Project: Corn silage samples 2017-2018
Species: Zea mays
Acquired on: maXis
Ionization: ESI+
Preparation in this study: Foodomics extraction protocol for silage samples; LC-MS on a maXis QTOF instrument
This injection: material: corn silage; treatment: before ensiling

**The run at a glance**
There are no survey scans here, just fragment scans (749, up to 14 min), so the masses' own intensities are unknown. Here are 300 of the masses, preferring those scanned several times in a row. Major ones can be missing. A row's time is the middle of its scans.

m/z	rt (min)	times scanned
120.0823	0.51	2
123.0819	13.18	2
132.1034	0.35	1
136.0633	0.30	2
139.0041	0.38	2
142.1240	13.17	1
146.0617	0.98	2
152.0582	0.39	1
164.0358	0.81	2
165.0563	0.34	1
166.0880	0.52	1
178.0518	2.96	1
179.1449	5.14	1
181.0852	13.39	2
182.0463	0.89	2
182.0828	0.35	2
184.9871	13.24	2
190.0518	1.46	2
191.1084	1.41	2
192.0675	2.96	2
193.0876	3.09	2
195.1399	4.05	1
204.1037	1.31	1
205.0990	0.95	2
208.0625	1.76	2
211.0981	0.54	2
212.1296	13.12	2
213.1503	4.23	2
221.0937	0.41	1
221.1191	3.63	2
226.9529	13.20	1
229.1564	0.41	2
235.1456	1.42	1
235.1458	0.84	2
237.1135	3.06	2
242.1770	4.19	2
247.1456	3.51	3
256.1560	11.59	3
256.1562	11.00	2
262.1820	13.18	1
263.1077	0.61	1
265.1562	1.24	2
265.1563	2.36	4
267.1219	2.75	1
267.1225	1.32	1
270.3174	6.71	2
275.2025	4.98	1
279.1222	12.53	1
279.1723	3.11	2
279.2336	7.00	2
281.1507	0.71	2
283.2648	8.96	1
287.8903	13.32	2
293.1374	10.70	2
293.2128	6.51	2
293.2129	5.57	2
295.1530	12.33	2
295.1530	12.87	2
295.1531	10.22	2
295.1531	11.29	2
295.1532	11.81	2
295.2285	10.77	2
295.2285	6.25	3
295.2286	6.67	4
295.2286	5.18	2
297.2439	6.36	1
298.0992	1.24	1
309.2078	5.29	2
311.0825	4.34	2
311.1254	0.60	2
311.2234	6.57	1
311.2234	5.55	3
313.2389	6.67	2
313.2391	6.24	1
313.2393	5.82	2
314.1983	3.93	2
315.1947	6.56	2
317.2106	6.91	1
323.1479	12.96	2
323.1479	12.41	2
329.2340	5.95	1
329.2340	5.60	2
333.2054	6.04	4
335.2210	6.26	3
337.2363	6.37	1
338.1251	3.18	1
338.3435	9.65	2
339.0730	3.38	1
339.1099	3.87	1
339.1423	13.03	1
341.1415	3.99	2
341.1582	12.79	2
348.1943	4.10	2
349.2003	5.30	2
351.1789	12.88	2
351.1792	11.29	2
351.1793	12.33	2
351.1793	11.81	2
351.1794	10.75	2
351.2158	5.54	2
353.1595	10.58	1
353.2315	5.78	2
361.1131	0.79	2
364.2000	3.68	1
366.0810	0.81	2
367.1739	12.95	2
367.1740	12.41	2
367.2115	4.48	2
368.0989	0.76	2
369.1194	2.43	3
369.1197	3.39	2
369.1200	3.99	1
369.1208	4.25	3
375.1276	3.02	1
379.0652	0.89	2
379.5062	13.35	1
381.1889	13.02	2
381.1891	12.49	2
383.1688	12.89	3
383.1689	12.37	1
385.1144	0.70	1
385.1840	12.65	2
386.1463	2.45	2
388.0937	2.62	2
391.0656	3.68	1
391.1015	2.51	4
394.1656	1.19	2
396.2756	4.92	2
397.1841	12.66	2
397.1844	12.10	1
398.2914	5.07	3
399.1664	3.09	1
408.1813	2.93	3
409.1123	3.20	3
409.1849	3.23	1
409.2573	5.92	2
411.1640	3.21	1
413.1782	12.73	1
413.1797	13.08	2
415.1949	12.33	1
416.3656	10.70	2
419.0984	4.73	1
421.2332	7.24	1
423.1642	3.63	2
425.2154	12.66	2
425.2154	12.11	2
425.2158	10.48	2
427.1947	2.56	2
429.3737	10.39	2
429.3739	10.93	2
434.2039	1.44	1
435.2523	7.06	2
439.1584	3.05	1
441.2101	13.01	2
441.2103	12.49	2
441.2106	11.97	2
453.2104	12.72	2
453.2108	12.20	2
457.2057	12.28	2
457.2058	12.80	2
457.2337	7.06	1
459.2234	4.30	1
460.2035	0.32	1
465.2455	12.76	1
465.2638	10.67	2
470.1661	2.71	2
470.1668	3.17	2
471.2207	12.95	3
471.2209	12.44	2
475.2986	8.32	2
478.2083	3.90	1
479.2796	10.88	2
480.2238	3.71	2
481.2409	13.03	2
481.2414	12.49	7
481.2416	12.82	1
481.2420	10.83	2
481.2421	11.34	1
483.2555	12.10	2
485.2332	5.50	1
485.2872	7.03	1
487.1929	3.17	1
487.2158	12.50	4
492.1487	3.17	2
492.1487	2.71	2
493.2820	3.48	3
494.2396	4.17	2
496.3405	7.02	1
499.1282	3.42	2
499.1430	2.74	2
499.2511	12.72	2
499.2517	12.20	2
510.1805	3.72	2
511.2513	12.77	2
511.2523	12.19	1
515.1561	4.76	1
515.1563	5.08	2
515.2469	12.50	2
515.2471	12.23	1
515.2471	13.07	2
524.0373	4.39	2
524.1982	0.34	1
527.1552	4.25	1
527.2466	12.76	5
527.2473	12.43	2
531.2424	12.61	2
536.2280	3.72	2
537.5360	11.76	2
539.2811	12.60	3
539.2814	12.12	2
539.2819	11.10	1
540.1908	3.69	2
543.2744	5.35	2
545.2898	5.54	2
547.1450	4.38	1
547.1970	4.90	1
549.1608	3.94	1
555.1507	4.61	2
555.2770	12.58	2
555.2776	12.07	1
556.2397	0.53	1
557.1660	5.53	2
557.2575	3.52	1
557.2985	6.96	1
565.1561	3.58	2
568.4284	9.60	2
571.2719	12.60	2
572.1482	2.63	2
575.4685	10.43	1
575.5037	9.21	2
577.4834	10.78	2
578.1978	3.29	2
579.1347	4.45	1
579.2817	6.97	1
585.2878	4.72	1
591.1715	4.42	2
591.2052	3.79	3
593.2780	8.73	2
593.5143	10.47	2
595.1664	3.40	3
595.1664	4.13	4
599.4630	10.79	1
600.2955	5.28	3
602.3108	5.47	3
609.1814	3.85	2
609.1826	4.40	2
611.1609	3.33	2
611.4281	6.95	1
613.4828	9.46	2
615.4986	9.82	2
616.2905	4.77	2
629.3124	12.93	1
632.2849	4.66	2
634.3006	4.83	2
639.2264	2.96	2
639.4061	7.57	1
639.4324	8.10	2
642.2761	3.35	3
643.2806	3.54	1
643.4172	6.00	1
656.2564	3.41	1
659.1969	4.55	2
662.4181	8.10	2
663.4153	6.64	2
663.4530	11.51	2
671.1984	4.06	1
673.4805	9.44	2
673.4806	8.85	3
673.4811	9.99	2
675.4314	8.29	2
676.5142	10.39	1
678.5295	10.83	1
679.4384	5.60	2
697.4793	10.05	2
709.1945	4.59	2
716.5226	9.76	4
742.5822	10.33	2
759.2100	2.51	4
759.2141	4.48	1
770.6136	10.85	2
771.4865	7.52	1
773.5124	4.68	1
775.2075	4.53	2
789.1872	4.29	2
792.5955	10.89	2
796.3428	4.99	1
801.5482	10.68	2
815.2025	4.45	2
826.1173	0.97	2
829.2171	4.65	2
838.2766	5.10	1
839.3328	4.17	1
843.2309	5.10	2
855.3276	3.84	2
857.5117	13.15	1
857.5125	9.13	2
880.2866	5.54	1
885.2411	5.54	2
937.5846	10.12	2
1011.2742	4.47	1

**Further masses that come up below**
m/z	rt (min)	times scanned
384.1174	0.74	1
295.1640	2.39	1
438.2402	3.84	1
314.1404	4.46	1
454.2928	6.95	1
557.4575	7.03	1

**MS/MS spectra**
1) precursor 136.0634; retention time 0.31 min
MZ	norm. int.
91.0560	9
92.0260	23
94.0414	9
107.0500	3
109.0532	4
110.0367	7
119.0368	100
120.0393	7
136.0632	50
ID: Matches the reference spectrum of Adenine. Formula C5H5N5, ion [M+H]+, structure [nH]1cnc2c(N)ncnc12.
Peak assignments:
  92.0260 = C4H2N3+ (loss of CH4N2)
  94.0414 = C4H4N3+ (loss of CH2N2)
  109.0532 = C4H5N4+ (loss of HCN)
  119.0368 = C5H3N4+ (loss of NH3)
  136.0632 = precursor

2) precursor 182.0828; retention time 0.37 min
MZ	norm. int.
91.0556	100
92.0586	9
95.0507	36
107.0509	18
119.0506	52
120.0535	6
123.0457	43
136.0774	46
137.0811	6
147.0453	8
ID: [M+H]+ of Tyrosine (C9H11NO3); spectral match. NC(Cc1ccc(O)cc1)C(=O)O Stereochemistry is not determined.
Peak assignments:
  91.0556 = C7H7+ benzyl/tropylium
  95.0507 = C6H7O+ from *c1ccc(O)cc1
  107.0509 = C7H7O+ hydroxybenzyl
  119.0506 = C8H7O+ (loss of CH5NO2)
  136.0774 = C8H10NO+ tyrosine immonium
  147.0453 = C9H7O2+ (loss of H2O + NH3)

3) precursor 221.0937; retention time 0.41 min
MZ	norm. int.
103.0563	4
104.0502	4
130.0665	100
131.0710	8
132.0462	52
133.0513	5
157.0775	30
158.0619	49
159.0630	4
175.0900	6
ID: Tentatively Oxindolylalanine, NC(CC1C(=O)Nc2ccccc21)C(=O)O (C11H12N2O3, [M+H]+). (p = 0.56).
Peak assignments:
  103.0563 = C8H7+
  104.0502 = C7H6N+
  130.0665 = C9H8N+ (loss of C2H5NO3)
  132.0462 = C8H6NO+ (loss of C3H7NO2)
  157.0775 = C10H9N2+ (loss of CH2O2 + H2O)
  158.0619 = C10H8NO+ (loss of CH5NO2)
  175.0900 = C10H11N2O+ (loss of CH2O2)
Possible structures for C11H12N2O3 [M+H]+ (probability):
  56% Oxindolylalanine, NC(CC1C(=O)Nc2ccccc21)C(=O)O
  3% 2-amino-3-(3-hydroxyindol-3-yl)propanoic acid, NC(CC1(O)C=Nc2ccccc21)C(=O)O
  3% NC1CC2(O)C(O)c3ccccc3N2C1=O (in silico)
  38% other

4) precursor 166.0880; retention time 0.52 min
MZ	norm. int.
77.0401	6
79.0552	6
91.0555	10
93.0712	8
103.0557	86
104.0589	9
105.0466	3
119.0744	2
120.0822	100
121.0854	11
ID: Phenylalanine, C9H11NO2, [M+H]+, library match (level 2). SMILES NC(Cc1ccccc1)C(=O)O. Compound class: Organic acids and derivatives / Carboxylic acids and derivatives.
Peak assignments:
  79.0552 = C6H7+ from *c1ccccc1
  91.0555 = C7H7+ benzyl/tropylium
  93.0712 = C7H9+ from *Cc1ccccc1
  103.0557 = C8H7+ (loss of CH5NO2)
  120.0822 = C8H10N+ phenylalanine immonium

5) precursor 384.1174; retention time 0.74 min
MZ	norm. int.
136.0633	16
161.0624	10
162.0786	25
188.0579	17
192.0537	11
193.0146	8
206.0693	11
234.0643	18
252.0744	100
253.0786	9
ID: [M+H]+ of C14H17N5O8. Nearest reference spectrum S-N6-succinyladenosine, O=C(O)CC(Nc1ncnc2c1ncn2C1OC(CO)C(O)C1O)C(=O)O; the fit is partial, so an isomer is as likely.

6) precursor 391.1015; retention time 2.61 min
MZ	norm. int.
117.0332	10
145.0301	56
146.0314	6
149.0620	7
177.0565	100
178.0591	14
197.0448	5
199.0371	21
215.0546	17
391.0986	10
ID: C17H20O9, seen as [M+Na]+. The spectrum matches 3-O-Feruloylquinic acid, COc1cc(C=CC(=O)OC2CC(O)(C(=O)O)CC(O)C2O)ccc1O (MSI level 2). The spectrum does not separate it from 4-Feruloylquinic acid (COc1cc(C=CC(=O)OC2C(O)CC(O)(C(=O)O)CC2O)ccc1O).
Peak assignments:
  145.0301 = C9H5O2+
  149.0620 = C9H9O2+
  177.0565 = C10H9O3+
  199.0371 = C10H8NaO3+
  215.0546 = C7H12NaO6+

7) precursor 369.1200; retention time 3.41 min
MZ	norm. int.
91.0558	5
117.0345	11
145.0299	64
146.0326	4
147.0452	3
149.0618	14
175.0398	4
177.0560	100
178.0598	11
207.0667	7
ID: 4-Feruloylquinic acid, C17H20O9, [M+H]+, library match (level 2). SMILES COc1cc(C=CC(=O)OC2C(O)CC(O)(C(=O)O)CC2O)ccc1O Could also be 3-O-Feruloylquinic acid (COc1cc(C=CC(=O)OC2CC(O)(C(=O)O)CC(O)C2O)ccc1O).
Peak assignments:
  117.0345 = C8H5O+
  145.0299 = C9H5O2+
  149.0618 = C9H9O2+
  177.0560 = C10H9O3+

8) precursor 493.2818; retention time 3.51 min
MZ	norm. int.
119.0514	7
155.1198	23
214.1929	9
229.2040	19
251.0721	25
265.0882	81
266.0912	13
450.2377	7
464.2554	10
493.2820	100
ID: Tentatively O=C1C2c3cc(ccc3OC2c2ccc(O)cc2)C2CC(O)=NCCCN1CCCCNCCCN2 or a related isomer (C28H36N4O4, [M+H]+). (p = 0.51).
Peak assignments:
  119.0514 = C8H7O+
  155.1198 = C8H15N2O+
  214.1929 = C11H24N3O+
  229.2040 = C11H25N4O+
  251.0721 = C16H11O3+
  265.0882 = C17H13O3+
  464.2554 = C27H34N3O4+ (loss of CH3N)
  493.2820 = precursor
Possible structures for C28H36N4O4 [M+H]+ (probability):
  35% O=C1C2c3cc(ccc3OC2c2ccc(O)cc2)C2CC(O)=NCCCN1CCCCNCCCN2
  12% O=C1CC2NCCCNCCCCN(CCCN1)C(=O)C=Cc1ccc(O)c(c1)Oc1ccc2cc1
  11% O=C1CC2NCCCNCCCCN(CCCN1)C(=O)C1c3c(cccc32)OC1c1ccc(O)cc1
  6% O=C1CC2NCCCCNCCCN(CCCN1)C(=O)C1c3cc2ccc3OC1c1ccc(O)cc1
  36% other

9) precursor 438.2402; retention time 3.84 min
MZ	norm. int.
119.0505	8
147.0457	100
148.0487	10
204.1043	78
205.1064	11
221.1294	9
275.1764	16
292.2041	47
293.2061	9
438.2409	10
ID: C25H31N3O4, [M+H]+: Dicoumaroyl Spermidine or an isomer (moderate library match). O=C(C=Cc1ccc(O)cc1)NCCCCNCCCNC(=O)C=Cc1ccc(O)cc1. Belongs to Benzene and substituted derivatives.
Peak assignments:
  119.0505 = C8H7O+
  147.0457 = C9H7O2+
  204.1043 = C12H14NO2+
  221.1294 = C12H17N2O2+
  275.1764 = C16H23N2O2+
  292.2041 = C16H26N3O2+
  438.2409 = precursor

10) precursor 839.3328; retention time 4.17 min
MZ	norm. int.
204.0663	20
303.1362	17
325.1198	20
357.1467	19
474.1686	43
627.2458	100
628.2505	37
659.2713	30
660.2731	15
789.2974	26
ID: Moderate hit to Ep-PxB-2, COC(=O)C1C(=O)c2c([nH]c(Cc3[nH]c(C=O)c(C)c3CCOC3OC(CO)C(O)C(O)C3O)c2C)C1c1[nH]c(C=C2NC(=O)C(C(O)CO)=C2C)c(C)c1CCC(=O)O; C41H50N4O15 as [M+H]+. The formula is firmer than the structure. Compound class: Organoheterocyclic compounds / Tetrapyrroles and derivatives.

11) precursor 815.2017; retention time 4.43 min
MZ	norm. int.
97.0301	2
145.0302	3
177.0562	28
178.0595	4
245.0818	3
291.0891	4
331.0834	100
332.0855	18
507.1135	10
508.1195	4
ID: COc1cc(-c2cc(=O)c3c(O)cc(OC4OC(C(=O)O)C(O)C(O)C4OC4OC(COC(=O)C=Cc5ccc(O)cc5)C(O)C(O)C4O)cc3o2)cc(OC)c1O or a close isomer (C38H38O20, [M+H]+). (p = 0.92). Class: Flavonoids.
Peak assignments:
  177.0562 = C10H9O3+
  291.0891 = C15H15O6+
  331.0834 = C17H15O7+
  507.1135 = C23H23O13+

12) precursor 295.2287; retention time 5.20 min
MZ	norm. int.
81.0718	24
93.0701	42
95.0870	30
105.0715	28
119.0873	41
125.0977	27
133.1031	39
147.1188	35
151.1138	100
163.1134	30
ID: Tentatively the lipid FA 18:3;O (C18H30O3, [M+H]+). (p = 0.68).
Peak assignments:
  81.0718 = C6H9+
  93.0701 = C7H9+
  95.0870 = C7H11+
  105.0715 = C8H9+
  119.0873 = C9H11+
  125.0977 = C8H13O+
  133.1031 = C10H13+
  147.1188 = C11H15+
  151.1138 = C10H15O+
  163.1134 = C11H15O+

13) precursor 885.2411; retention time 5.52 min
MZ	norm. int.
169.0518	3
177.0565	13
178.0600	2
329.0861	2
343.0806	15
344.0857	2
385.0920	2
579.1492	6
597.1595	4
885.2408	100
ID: COc1cc(C=CC(=O)OCC2OC(COC(C)=O)(OC3OC(COC(C)=O)C(OC(C)=O)C(O)C3OC(C)=O)C(OC(=O)C=Cc3ccc(O)c(OC)c3)C2O)ccc1O or a close isomer (C40H46O21, [M+Na]+). (p = 0.96). Class: Carboxylic acids and derivatives.
Peak assignments:
  169.0518 = C8H9O4+
  177.0565 = C10H9O3+
Possible structures for C40H46O21 [M+Na]+ (probability):
  17% COc1cc(C=CC(=O)OCC2OC(COC(C)=O)(OC3OC(COC(C)=O)C(OC(C)=O)C(O)C3OC(C)=O)C(OC(=O)C=Cc3ccc(O)c(OC)c3)C2O)ccc1O
  10% COc1cc(C=CC(=O)OCC2OC(COC(C)=O)(OC3OC(COC(C)=O)C(O)C(OC(C)=O)C3OC(C)=O)C(OC(=O)C=Cc3ccc(O)c(OC)c3)C2O)ccc1O
  6% COc1cc(C=CC(=O)OCC2OC(COC(C)=O)(OC3OC(COC(C)=O)C(OC(C)=O)C(OC(C)=O)C3O)C(OC(=O)C=Cc3ccc(O)c(OC)c3)C2O)ccc1O
  4% COc1cc(C=CC(=O)OCC2OC(CO)(OC3OC(COC(C)=O)C(OC(C)=O)C(O)C3OC(C)=O)C(OC(=O)C=Cc3ccc(OC(C)=O)c(OC)c3)C2O)ccc1O (in silico)
  63% other

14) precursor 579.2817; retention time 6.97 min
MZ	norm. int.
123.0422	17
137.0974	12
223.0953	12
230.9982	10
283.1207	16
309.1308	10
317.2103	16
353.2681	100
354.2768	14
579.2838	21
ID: Tentatively the lipid SQMG 16:0 (C25H48O11S, [M+Na]+). This ion alone may not settle the call. (p = 0.60).
Peak assignments:
  137.0974 = C9H13O+
  223.0953 = C10H16NaO4+
  353.2681 = C19H38NaO4+
  579.2838 = precursor

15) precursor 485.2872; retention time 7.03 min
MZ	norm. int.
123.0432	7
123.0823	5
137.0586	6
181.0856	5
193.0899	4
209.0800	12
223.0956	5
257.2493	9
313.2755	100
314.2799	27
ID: Tentatively the lipid LPG 16:0 (C22H45O9P, [M+H]+). (p = 0.69).
Peak assignments:
  123.0823 = C8H11O+
  193.0899 = C11H13O3+
  257.2493 = C16H33O2+
  313.2755 = C19H37O3+

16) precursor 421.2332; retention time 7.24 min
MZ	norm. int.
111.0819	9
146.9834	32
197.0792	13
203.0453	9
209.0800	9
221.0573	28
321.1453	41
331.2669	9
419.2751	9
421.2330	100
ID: Tentatively Tri(butoxyethyl)phosphate, CCCCOCCOP(=O)(OCCOCCCC)OCCOCCCC (C18H39O7P, [M+Na]+). (p = 0.56).
Peak assignments:
  111.0819 = C7H11O+
  146.9834 = C2H5NaO4P+
  203.0453 = C6H13NaO4P+
  321.1453 = C12H27NaO6P+
  421.2330 = precursor
Possible structures for C18H39O7P [M+Na]+ (probability):
  60% Tri(butoxyethyl)phosphate, CCCCOCCOP(=O)(OCCOCCCC)OCCOCCCC
  40% other

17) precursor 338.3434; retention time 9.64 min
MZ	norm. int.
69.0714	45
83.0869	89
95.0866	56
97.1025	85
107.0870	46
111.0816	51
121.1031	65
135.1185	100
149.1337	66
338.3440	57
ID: Lipid FA 22:1 amide (C22H43NO, [M+H]+), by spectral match. Double-bond position and branching are not determined. Compound class: fatty acid amide.
Peak assignments:
  69.0714 = C5H9+
  83.0869 = C6H11+
  95.0866 = C7H11+
  97.1025 = C7H13+
  107.0870 = C8H11+
  111.0816 = C7H11O+
  121.1031 = C9H13+
  135.1185 = C10H15+
  149.1337 = C11H17+
  338.3440 = precursor

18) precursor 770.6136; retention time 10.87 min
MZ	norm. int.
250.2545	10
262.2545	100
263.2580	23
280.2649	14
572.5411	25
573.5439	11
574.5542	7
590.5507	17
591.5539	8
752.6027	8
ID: [M+H]+ of HexCer 38:2;O3, C44H83NO9. (p = 0.99).
Peak assignments:
  250.2545 = C17H32N+
  262.2545 = C18H32N+
  280.2649 = C18H34NO+
  572.5411 = C38H70NO2+
  752.6027 = C44H82NO8+ (loss of H2O)

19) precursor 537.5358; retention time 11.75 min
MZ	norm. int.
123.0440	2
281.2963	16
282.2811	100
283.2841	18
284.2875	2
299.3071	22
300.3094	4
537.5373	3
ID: Tentatively N-[2-(hexadecanoylamino)ethyl]hexadecanamide, CCCCCCCCCCCCCCCC(=O)NCCNC(=O)CCCCCCCCCCCCCCC or a related isomer (C34H68N2O2, [M+H]+). (p = 0.68). Class: Fatty Acyls.
Peak assignments:
  281.2963 = C18H37N2+
  282.2811 = C18H36NO+
  299.3071 = C18H39N2O+
  537.5373 = precursor

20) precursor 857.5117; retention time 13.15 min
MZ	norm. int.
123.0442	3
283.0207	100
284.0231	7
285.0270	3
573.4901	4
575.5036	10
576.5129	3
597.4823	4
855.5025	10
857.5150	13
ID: Likely the lipid PI 34:2 (C43H79O13P, [M+Na]+). (p = 0.71)

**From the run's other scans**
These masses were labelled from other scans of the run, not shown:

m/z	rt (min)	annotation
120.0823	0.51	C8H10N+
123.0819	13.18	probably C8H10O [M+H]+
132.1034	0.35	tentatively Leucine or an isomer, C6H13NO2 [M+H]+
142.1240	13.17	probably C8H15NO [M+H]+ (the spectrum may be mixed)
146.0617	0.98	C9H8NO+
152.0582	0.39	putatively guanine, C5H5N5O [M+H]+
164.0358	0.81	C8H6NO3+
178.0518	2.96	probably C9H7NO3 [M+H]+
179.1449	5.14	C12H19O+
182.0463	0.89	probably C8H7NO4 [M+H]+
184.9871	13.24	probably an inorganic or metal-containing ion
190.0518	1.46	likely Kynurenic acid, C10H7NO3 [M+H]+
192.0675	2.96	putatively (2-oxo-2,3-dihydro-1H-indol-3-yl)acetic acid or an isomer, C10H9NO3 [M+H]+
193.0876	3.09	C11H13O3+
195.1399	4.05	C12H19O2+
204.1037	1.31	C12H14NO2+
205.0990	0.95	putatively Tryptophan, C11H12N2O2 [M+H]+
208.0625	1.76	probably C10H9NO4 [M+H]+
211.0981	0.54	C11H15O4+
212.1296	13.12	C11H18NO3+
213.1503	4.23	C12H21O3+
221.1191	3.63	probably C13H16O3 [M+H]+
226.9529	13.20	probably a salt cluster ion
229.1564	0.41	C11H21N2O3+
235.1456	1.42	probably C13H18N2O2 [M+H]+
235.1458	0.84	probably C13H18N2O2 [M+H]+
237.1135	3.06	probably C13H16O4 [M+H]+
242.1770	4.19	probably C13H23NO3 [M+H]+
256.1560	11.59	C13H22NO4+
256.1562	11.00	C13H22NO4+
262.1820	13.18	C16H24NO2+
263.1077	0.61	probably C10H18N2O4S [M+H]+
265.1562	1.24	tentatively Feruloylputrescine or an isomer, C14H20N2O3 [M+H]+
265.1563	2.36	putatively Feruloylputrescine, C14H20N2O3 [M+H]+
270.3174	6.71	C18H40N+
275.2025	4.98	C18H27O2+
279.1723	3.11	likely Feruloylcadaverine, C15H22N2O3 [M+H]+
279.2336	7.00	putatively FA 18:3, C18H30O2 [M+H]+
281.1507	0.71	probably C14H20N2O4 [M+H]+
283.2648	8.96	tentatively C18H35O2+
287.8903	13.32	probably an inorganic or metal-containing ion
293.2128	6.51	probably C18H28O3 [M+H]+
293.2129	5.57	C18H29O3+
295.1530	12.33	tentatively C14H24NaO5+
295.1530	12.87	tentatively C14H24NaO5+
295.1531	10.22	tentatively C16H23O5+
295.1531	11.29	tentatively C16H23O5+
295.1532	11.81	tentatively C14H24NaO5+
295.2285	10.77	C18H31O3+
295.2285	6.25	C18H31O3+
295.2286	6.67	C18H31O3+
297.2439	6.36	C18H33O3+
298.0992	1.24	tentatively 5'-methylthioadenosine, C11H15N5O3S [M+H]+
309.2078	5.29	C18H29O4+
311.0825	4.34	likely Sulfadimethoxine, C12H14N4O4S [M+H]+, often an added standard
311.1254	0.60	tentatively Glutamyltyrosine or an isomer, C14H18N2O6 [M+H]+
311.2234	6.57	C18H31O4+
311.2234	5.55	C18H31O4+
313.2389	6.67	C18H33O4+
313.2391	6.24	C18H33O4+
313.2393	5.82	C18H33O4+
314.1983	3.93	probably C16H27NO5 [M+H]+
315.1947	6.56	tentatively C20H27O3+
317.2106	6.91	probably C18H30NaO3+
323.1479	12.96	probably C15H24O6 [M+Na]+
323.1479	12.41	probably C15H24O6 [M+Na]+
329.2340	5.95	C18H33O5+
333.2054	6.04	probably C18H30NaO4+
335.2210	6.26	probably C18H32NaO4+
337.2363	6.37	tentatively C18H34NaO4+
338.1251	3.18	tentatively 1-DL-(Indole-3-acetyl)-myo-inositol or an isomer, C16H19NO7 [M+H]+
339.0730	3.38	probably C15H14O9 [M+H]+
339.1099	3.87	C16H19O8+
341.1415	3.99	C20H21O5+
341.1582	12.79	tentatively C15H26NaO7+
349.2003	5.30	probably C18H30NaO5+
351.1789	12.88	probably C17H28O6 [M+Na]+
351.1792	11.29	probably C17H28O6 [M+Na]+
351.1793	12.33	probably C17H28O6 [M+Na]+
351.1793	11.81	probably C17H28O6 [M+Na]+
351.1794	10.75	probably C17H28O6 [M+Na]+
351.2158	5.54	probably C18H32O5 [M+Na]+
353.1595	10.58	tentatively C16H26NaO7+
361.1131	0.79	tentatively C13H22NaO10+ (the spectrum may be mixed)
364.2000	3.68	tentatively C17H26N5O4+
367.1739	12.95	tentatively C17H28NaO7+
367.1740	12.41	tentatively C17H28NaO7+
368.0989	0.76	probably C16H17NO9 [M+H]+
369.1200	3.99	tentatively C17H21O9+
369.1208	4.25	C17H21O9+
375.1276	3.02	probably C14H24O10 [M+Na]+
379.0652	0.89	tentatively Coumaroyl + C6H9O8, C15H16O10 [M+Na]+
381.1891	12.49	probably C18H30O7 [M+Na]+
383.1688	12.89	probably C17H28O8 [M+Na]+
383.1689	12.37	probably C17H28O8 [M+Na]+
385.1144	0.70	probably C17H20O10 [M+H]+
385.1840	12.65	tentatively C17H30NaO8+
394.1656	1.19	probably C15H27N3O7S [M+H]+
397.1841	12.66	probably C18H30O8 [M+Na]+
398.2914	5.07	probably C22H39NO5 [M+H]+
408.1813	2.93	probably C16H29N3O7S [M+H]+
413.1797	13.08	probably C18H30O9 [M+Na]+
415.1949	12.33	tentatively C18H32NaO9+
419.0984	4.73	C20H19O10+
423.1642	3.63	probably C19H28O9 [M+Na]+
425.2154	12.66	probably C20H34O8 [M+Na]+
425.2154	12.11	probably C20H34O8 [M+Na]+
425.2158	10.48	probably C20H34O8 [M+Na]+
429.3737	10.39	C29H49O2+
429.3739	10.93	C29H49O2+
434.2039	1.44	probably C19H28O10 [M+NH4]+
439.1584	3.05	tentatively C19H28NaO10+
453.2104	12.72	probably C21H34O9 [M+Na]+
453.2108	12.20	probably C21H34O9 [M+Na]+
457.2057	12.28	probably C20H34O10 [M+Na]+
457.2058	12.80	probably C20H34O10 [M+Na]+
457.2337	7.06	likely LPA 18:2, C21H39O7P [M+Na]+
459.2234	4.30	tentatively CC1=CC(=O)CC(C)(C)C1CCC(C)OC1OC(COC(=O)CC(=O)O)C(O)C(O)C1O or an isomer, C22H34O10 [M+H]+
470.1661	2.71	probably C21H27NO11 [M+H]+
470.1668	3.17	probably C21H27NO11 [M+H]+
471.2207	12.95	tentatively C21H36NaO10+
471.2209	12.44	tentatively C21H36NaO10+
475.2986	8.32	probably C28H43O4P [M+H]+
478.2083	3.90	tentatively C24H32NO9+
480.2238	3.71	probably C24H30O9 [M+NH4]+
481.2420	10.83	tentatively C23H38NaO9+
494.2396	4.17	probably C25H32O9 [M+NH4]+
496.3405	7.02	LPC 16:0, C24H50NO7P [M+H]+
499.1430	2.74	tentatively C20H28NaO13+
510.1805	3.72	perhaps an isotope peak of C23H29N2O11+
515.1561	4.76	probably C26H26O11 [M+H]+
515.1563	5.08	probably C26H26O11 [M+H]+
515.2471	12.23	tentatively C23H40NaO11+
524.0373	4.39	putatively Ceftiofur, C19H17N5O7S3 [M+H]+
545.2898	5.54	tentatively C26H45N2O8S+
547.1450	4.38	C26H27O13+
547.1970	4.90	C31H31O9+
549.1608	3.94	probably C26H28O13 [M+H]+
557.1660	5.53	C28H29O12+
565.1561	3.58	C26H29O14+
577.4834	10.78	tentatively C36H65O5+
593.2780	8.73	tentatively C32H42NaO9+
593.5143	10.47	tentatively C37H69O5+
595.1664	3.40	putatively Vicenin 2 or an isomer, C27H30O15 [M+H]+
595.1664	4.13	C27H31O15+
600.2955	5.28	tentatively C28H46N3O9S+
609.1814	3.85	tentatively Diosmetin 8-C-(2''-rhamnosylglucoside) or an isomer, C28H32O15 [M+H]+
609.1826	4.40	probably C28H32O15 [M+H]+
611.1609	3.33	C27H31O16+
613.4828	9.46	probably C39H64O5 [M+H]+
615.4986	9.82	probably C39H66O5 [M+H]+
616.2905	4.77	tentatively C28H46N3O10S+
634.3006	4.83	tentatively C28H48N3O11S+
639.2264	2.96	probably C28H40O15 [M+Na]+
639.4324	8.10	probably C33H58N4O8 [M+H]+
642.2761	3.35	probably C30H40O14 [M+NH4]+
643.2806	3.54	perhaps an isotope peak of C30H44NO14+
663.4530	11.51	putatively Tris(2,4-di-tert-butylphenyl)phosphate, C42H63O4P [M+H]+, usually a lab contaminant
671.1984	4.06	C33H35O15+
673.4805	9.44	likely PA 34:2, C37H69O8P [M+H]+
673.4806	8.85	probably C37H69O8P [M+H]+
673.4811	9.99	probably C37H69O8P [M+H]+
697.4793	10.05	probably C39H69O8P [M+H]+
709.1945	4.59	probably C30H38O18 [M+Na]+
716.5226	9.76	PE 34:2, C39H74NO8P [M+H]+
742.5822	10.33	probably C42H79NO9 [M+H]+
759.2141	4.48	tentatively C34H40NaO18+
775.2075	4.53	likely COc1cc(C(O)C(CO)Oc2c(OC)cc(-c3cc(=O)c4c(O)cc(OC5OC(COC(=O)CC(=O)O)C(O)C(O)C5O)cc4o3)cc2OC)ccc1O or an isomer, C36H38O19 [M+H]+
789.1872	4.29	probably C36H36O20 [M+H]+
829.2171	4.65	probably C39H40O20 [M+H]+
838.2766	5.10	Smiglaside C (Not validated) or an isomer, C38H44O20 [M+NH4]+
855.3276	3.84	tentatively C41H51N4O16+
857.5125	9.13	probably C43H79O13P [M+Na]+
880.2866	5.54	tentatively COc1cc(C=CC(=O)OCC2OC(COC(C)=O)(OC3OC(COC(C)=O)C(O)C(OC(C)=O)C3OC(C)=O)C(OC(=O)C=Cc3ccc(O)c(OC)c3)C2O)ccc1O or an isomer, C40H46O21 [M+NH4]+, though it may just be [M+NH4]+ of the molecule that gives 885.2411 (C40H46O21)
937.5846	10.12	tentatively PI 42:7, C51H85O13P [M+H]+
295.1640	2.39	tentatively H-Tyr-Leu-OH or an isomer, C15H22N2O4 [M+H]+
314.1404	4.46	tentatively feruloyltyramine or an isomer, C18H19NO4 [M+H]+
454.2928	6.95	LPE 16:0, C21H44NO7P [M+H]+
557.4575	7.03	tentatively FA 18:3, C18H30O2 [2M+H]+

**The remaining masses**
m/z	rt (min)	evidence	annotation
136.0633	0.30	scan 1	putatively Adenine, C5H5N5 [M+H]+
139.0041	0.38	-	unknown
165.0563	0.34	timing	probably [M+H-NH3]+ of the molecule that gives 182.0828 (putatively Tyrosine)
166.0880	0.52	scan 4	putatively Phenylalanine, C9H11NO2 [M+H]+
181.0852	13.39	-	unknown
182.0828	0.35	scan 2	putatively Tyrosine, C9H11NO3 [M+H]+
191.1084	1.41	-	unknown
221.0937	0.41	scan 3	tentatively Oxindolylalanine, C11H12N2O3 [M+H]+
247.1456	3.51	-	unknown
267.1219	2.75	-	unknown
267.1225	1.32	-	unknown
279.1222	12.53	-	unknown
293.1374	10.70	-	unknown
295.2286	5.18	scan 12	tentatively FA 18:3;O, C18H30O3 [M+H]+
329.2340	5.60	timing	probably [M+H]+ of the molecule that gives 351.2158 (C18H32O5)
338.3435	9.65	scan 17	putatively FA 22:1 amide, C22H43NO [M+H]+, usually a lab contaminant
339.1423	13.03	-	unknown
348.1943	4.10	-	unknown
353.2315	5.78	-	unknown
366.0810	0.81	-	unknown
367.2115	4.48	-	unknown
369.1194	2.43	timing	probably [M+H]+ of the molecule that gives 391.1015 (putatively 3-O-Feruloylquinic acid or an isomer)
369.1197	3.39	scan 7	putatively 4-Feruloylquinic acid or an isomer, C17H20O9 [M+H]+
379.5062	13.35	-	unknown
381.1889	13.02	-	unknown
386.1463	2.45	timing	probably [M+NH4]+ of the molecule that gives 391.1015 (putatively 3-O-Feruloylquinic acid or an isomer)
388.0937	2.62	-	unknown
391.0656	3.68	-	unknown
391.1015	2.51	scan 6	putatively 3-O-Feruloylquinic acid or an isomer, C17H20O9 [M+Na]+
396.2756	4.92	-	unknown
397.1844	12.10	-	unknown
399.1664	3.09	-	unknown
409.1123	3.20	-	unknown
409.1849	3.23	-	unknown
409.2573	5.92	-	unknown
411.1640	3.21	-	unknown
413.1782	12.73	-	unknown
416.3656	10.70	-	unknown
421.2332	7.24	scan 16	tentatively Tri(butoxyethyl)phosphate, C18H39O7P [M+Na]+, usually a lab contaminant
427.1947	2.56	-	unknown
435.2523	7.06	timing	probably [M+H]+ of the molecule that gives 457.2337 (likely LPA 18:2)
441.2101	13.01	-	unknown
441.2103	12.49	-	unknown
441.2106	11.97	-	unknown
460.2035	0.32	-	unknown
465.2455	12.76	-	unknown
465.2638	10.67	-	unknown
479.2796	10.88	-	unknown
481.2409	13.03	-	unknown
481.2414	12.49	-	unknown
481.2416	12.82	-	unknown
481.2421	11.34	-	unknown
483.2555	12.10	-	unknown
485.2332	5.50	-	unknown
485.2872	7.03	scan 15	tentatively LPG 16:0, C22H45O9P [M+H]+
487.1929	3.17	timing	probably [M+NH4]+ of the molecule that gives 470.1668 (C21H27NO11)
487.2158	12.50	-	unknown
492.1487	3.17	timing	probably [M+Na]+ of the molecule that gives 470.1668 (C21H27NO11)
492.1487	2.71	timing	probably [M+Na]+ of the molecule that gives 470.1661 (C21H27NO11)
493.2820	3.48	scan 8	tentatively O=C1C2c3cc(ccc3OC2c2ccc(O)cc2)C2CC(O)=NCCCN1CCCCNCCCN2 or an isomer, C28H36N4O4 [M+H]+
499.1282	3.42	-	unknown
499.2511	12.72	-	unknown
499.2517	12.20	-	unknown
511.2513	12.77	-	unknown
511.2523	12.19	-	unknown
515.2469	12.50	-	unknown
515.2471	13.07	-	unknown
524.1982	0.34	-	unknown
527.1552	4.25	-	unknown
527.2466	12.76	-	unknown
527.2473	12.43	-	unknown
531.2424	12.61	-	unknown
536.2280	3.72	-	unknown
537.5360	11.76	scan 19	tentatively N-[2-(hexadecanoylamino)ethyl]hexadecanamide or an isomer, C34H68N2O2 [M+H]+, usually a lab contaminant
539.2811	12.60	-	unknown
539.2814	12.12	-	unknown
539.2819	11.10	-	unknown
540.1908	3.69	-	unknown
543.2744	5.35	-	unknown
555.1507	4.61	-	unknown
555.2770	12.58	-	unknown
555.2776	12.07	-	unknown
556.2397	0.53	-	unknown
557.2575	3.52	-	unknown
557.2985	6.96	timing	probably [M+H]+ of the molecule that gives 579.2817 (tentatively SQMG 16:0)
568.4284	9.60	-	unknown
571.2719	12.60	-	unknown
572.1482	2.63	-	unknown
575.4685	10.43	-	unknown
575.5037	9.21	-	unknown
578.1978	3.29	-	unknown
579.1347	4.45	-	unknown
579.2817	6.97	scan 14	tentatively SQMG 16:0, C25H48O11S [M+Na]+
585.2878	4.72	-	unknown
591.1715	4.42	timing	probably [M+H-H2O]+ of the molecule that gives 609.1826 (C28H32O15)
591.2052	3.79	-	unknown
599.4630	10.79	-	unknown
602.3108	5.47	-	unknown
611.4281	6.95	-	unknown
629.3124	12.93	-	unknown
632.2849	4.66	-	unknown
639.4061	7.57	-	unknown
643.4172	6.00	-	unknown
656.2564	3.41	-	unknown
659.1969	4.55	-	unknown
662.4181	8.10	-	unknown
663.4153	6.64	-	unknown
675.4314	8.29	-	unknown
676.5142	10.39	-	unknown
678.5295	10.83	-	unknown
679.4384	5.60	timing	probably [2M+Na]+ of the molecule that gives 351.2158 (C18H32O5)
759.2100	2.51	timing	probably [2M+Na]+ of the molecule that gives 391.1015 (putatively 3-O-Feruloylquinic acid or an isomer)
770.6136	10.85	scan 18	HexCer 38:2;O3, C44H83NO9 [M+H]+
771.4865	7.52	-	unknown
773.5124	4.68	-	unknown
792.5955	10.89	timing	probably [M+Na]+ of the molecule that gives 770.6136 (HexCer 38:2;O3)
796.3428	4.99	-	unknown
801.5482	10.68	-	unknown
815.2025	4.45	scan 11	COc1cc(-c2cc(=O)c3c(O)cc(OC4OC(C(=O)O)C(O)C(O)C4OC4OC(COC(=O)C=Cc5ccc(O)cc5)C(O)C(O)C4O)cc3o2)cc(OC)c1O or an isomer, C38H38O20 [M+H]+
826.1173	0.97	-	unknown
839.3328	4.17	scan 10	tentatively Ep-PxB-2 or an isomer, C41H50N4O15 [M+H]+
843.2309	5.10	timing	probably [M+Na]+ of the molecule that gives 838.2766 (Smiglaside C (Not validated) or an isomer)
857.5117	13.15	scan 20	likely PI 34:2, C43H79O13P [M+Na]+
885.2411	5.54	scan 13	COc1cc(C=CC(=O)OCC2OC(COC(C)=O)(OC3OC(COC(C)=O)C(OC(C)=O)C(O)C3OC(C)=O)C(OC(=O)C=Cc3ccc(O)c(OC)c3)C2O)ccc1O or an isomer, C40H46O21 [M+Na]+
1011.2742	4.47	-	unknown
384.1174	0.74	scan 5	tentatively S-N6-succinyladenosine or an isomer, C14H17N5O8 [M+H]+
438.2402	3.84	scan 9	tentatively Dicoumaroyl Spermidine or an isomer, C25H31N3O4 [M+H]+

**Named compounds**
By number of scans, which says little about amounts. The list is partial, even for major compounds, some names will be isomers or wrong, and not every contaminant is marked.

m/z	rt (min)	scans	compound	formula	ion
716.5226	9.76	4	PE 34:2	C39H74NO8P	[M+H]+
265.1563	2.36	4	putatively Feruloylputrescine	C14H20N2O3	[M+H]+
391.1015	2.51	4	putatively 3-O-Feruloylquinic acid or an isomer	C17H20O9	[M+Na]+
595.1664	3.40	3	putatively Vicenin 2 or an isomer	C27H30O15	[M+H]+
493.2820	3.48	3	tentatively O=C1C2c3cc(ccc3OC2c2ccc(O)cc2)C2CC(O)=NCCCN1CCCCNCCCN2 or an isomer	C28H36N4O4	[M+H]+
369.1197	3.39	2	putatively 4-Feruloylquinic acid or an isomer	C17H20O9	[M+H]+
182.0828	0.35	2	putatively Tyrosine	C9H11NO3	[M+H]+
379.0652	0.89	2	tentatively Coumaroyl + C6H9O8	C15H16O10	[M+Na]+
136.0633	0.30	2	putatively Adenine	C5H5N5	[M+H]+
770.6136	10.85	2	HexCer 38:2;O3	C44H83NO9	[M+H]+
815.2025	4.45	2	COc1cc(-c2cc(=O)c3c(O)cc(OC4OC(C(=O)O)C(O)C(O)C4OC4OC(COC(=O)C=Cc5ccc(O)cc5)C(O)C(O)C4O)cc3o2)cc(OC)c1O or an isomer	C38H38O20	[M+H]+
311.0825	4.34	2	likely Sulfadimethoxine, often an added standard	C12H14N4O4S	[M+H]+
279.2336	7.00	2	putatively FA 18:3	C18H30O2	[M+H]+
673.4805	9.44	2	likely PA 34:2	C37H69O8P	[M+H]+
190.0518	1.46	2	likely Kynurenic acid	C10H7NO3	[M+H]+
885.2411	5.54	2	COc1cc(C=CC(=O)OCC2OC(COC(C)=O)(OC3OC(COC(C)=O)C(OC(C)=O)C(O)C3OC(C)=O)C(OC(=O)C=Cc3ccc(O)c(OC)c3)C2O)ccc1O or an isomer	C40H46O21	[M+Na]+
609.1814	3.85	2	tentatively Diosmetin 8-C-(2''-rhamnosylglucoside) or an isomer	C28H32O15	[M+H]+
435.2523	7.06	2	likely LPA 18:2	C21H39O7P	probably [M+H]+
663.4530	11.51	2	putatively Tris(2,4-di-tert-butylphenyl)phosphate, usually a lab contaminant	C42H63O4P	[M+H]+
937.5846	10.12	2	tentatively PI 42:7	C51H85O13P	[M+H]+
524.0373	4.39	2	putatively Ceftiofur	C19H17N5O7S3	[M+H]+
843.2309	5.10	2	Smiglaside C (Not validated) or an isomer	C38H44O20	probably [M+Na]+
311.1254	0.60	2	tentatively Glutamyltyrosine or an isomer	C14H18N2O6	[M+H]+
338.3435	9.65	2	putatively FA 22:1 amide, usually a lab contaminant	C22H43NO	[M+H]+
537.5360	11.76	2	tentatively N-[2-(hexadecanoylamino)ethyl]hexadecanamide or an isomer, usually a lab contaminant	C34H68N2O2	[M+H]+
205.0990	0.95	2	putatively Tryptophan	C11H12N2O2	[M+H]+
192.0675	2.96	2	putatively (2-oxo-2,3-dihydro-1H-indol-3-yl)acetic acid or an isomer	C10H9NO3	[M+H]+
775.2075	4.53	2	likely COc1cc(C(O)C(CO)Oc2c(OC)cc(-c3cc(=O)c4c(O)cc(OC5OC(COC(=O)CC(=O)O)C(O)C(O)C5O)cc4o3)cc2OC)ccc1O or an isomer	C36H38O19	[M+H]+
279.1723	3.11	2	likely Feruloylcadaverine	C15H22N2O3	[M+H]+
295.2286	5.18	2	tentatively FA 18:3;O	C18H30O3	[M+H]+
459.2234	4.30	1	tentatively CC1=CC(=O)CC(C)(C)C1CCC(C)OC1OC(COC(=O)CC(=O)O)C(O)C(O)C1O or an isomer	C22H34O10	[M+H]+
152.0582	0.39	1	putatively guanine	C5H5N5O	[M+H]+
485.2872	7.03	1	tentatively LPG 16:0	C22H45O9P	[M+H]+
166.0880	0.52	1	putatively Phenylalanine	C9H11NO2	[M+H]+
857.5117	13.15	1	likely PI 34:2	C43H79O13P	[M+Na]+
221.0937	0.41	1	tentatively Oxindolylalanine	C11H12N2O3	[M+H]+
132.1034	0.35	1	tentatively Leucine or an isomer	C6H13NO2	[M+H]+
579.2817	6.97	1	tentatively SQMG 16:0	C25H48O11S	[M+Na]+
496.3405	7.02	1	LPC 16:0	C24H50NO7P	[M+H]+
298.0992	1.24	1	tentatively 5'-methylthioadenosine	C11H15N5O3S	[M+H]+
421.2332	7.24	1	tentatively Tri(butoxyethyl)phosphate, usually a lab contaminant	C18H39O7P	[M+Na]+
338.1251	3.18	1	tentatively 1-DL-(Indole-3-acetyl)-myo-inositol or an isomer	C16H19NO7	[M+H]+
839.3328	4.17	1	tentatively Ep-PxB-2 or an isomer	C41H50N4O15	[M+H]+
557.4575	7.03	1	tentatively FA 18:3	C18H30O2	[2M+H]+
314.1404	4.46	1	tentatively feruloyltyramine or an isomer	C18H19NO4	[M+H]+
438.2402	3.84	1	tentatively Dicoumaroyl Spermidine or an isomer	C25H31N3O4	[M+H]+
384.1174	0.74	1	tentatively S-N6-succinyladenosine or an isomer	C14H17N5O8	[M+H]+
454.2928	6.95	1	LPE 16:0	C21H44NO7P	[M+H]+
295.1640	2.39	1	tentatively H-Tyr-Leu-OH or an isomer	C15H22N2O4	[M+H]+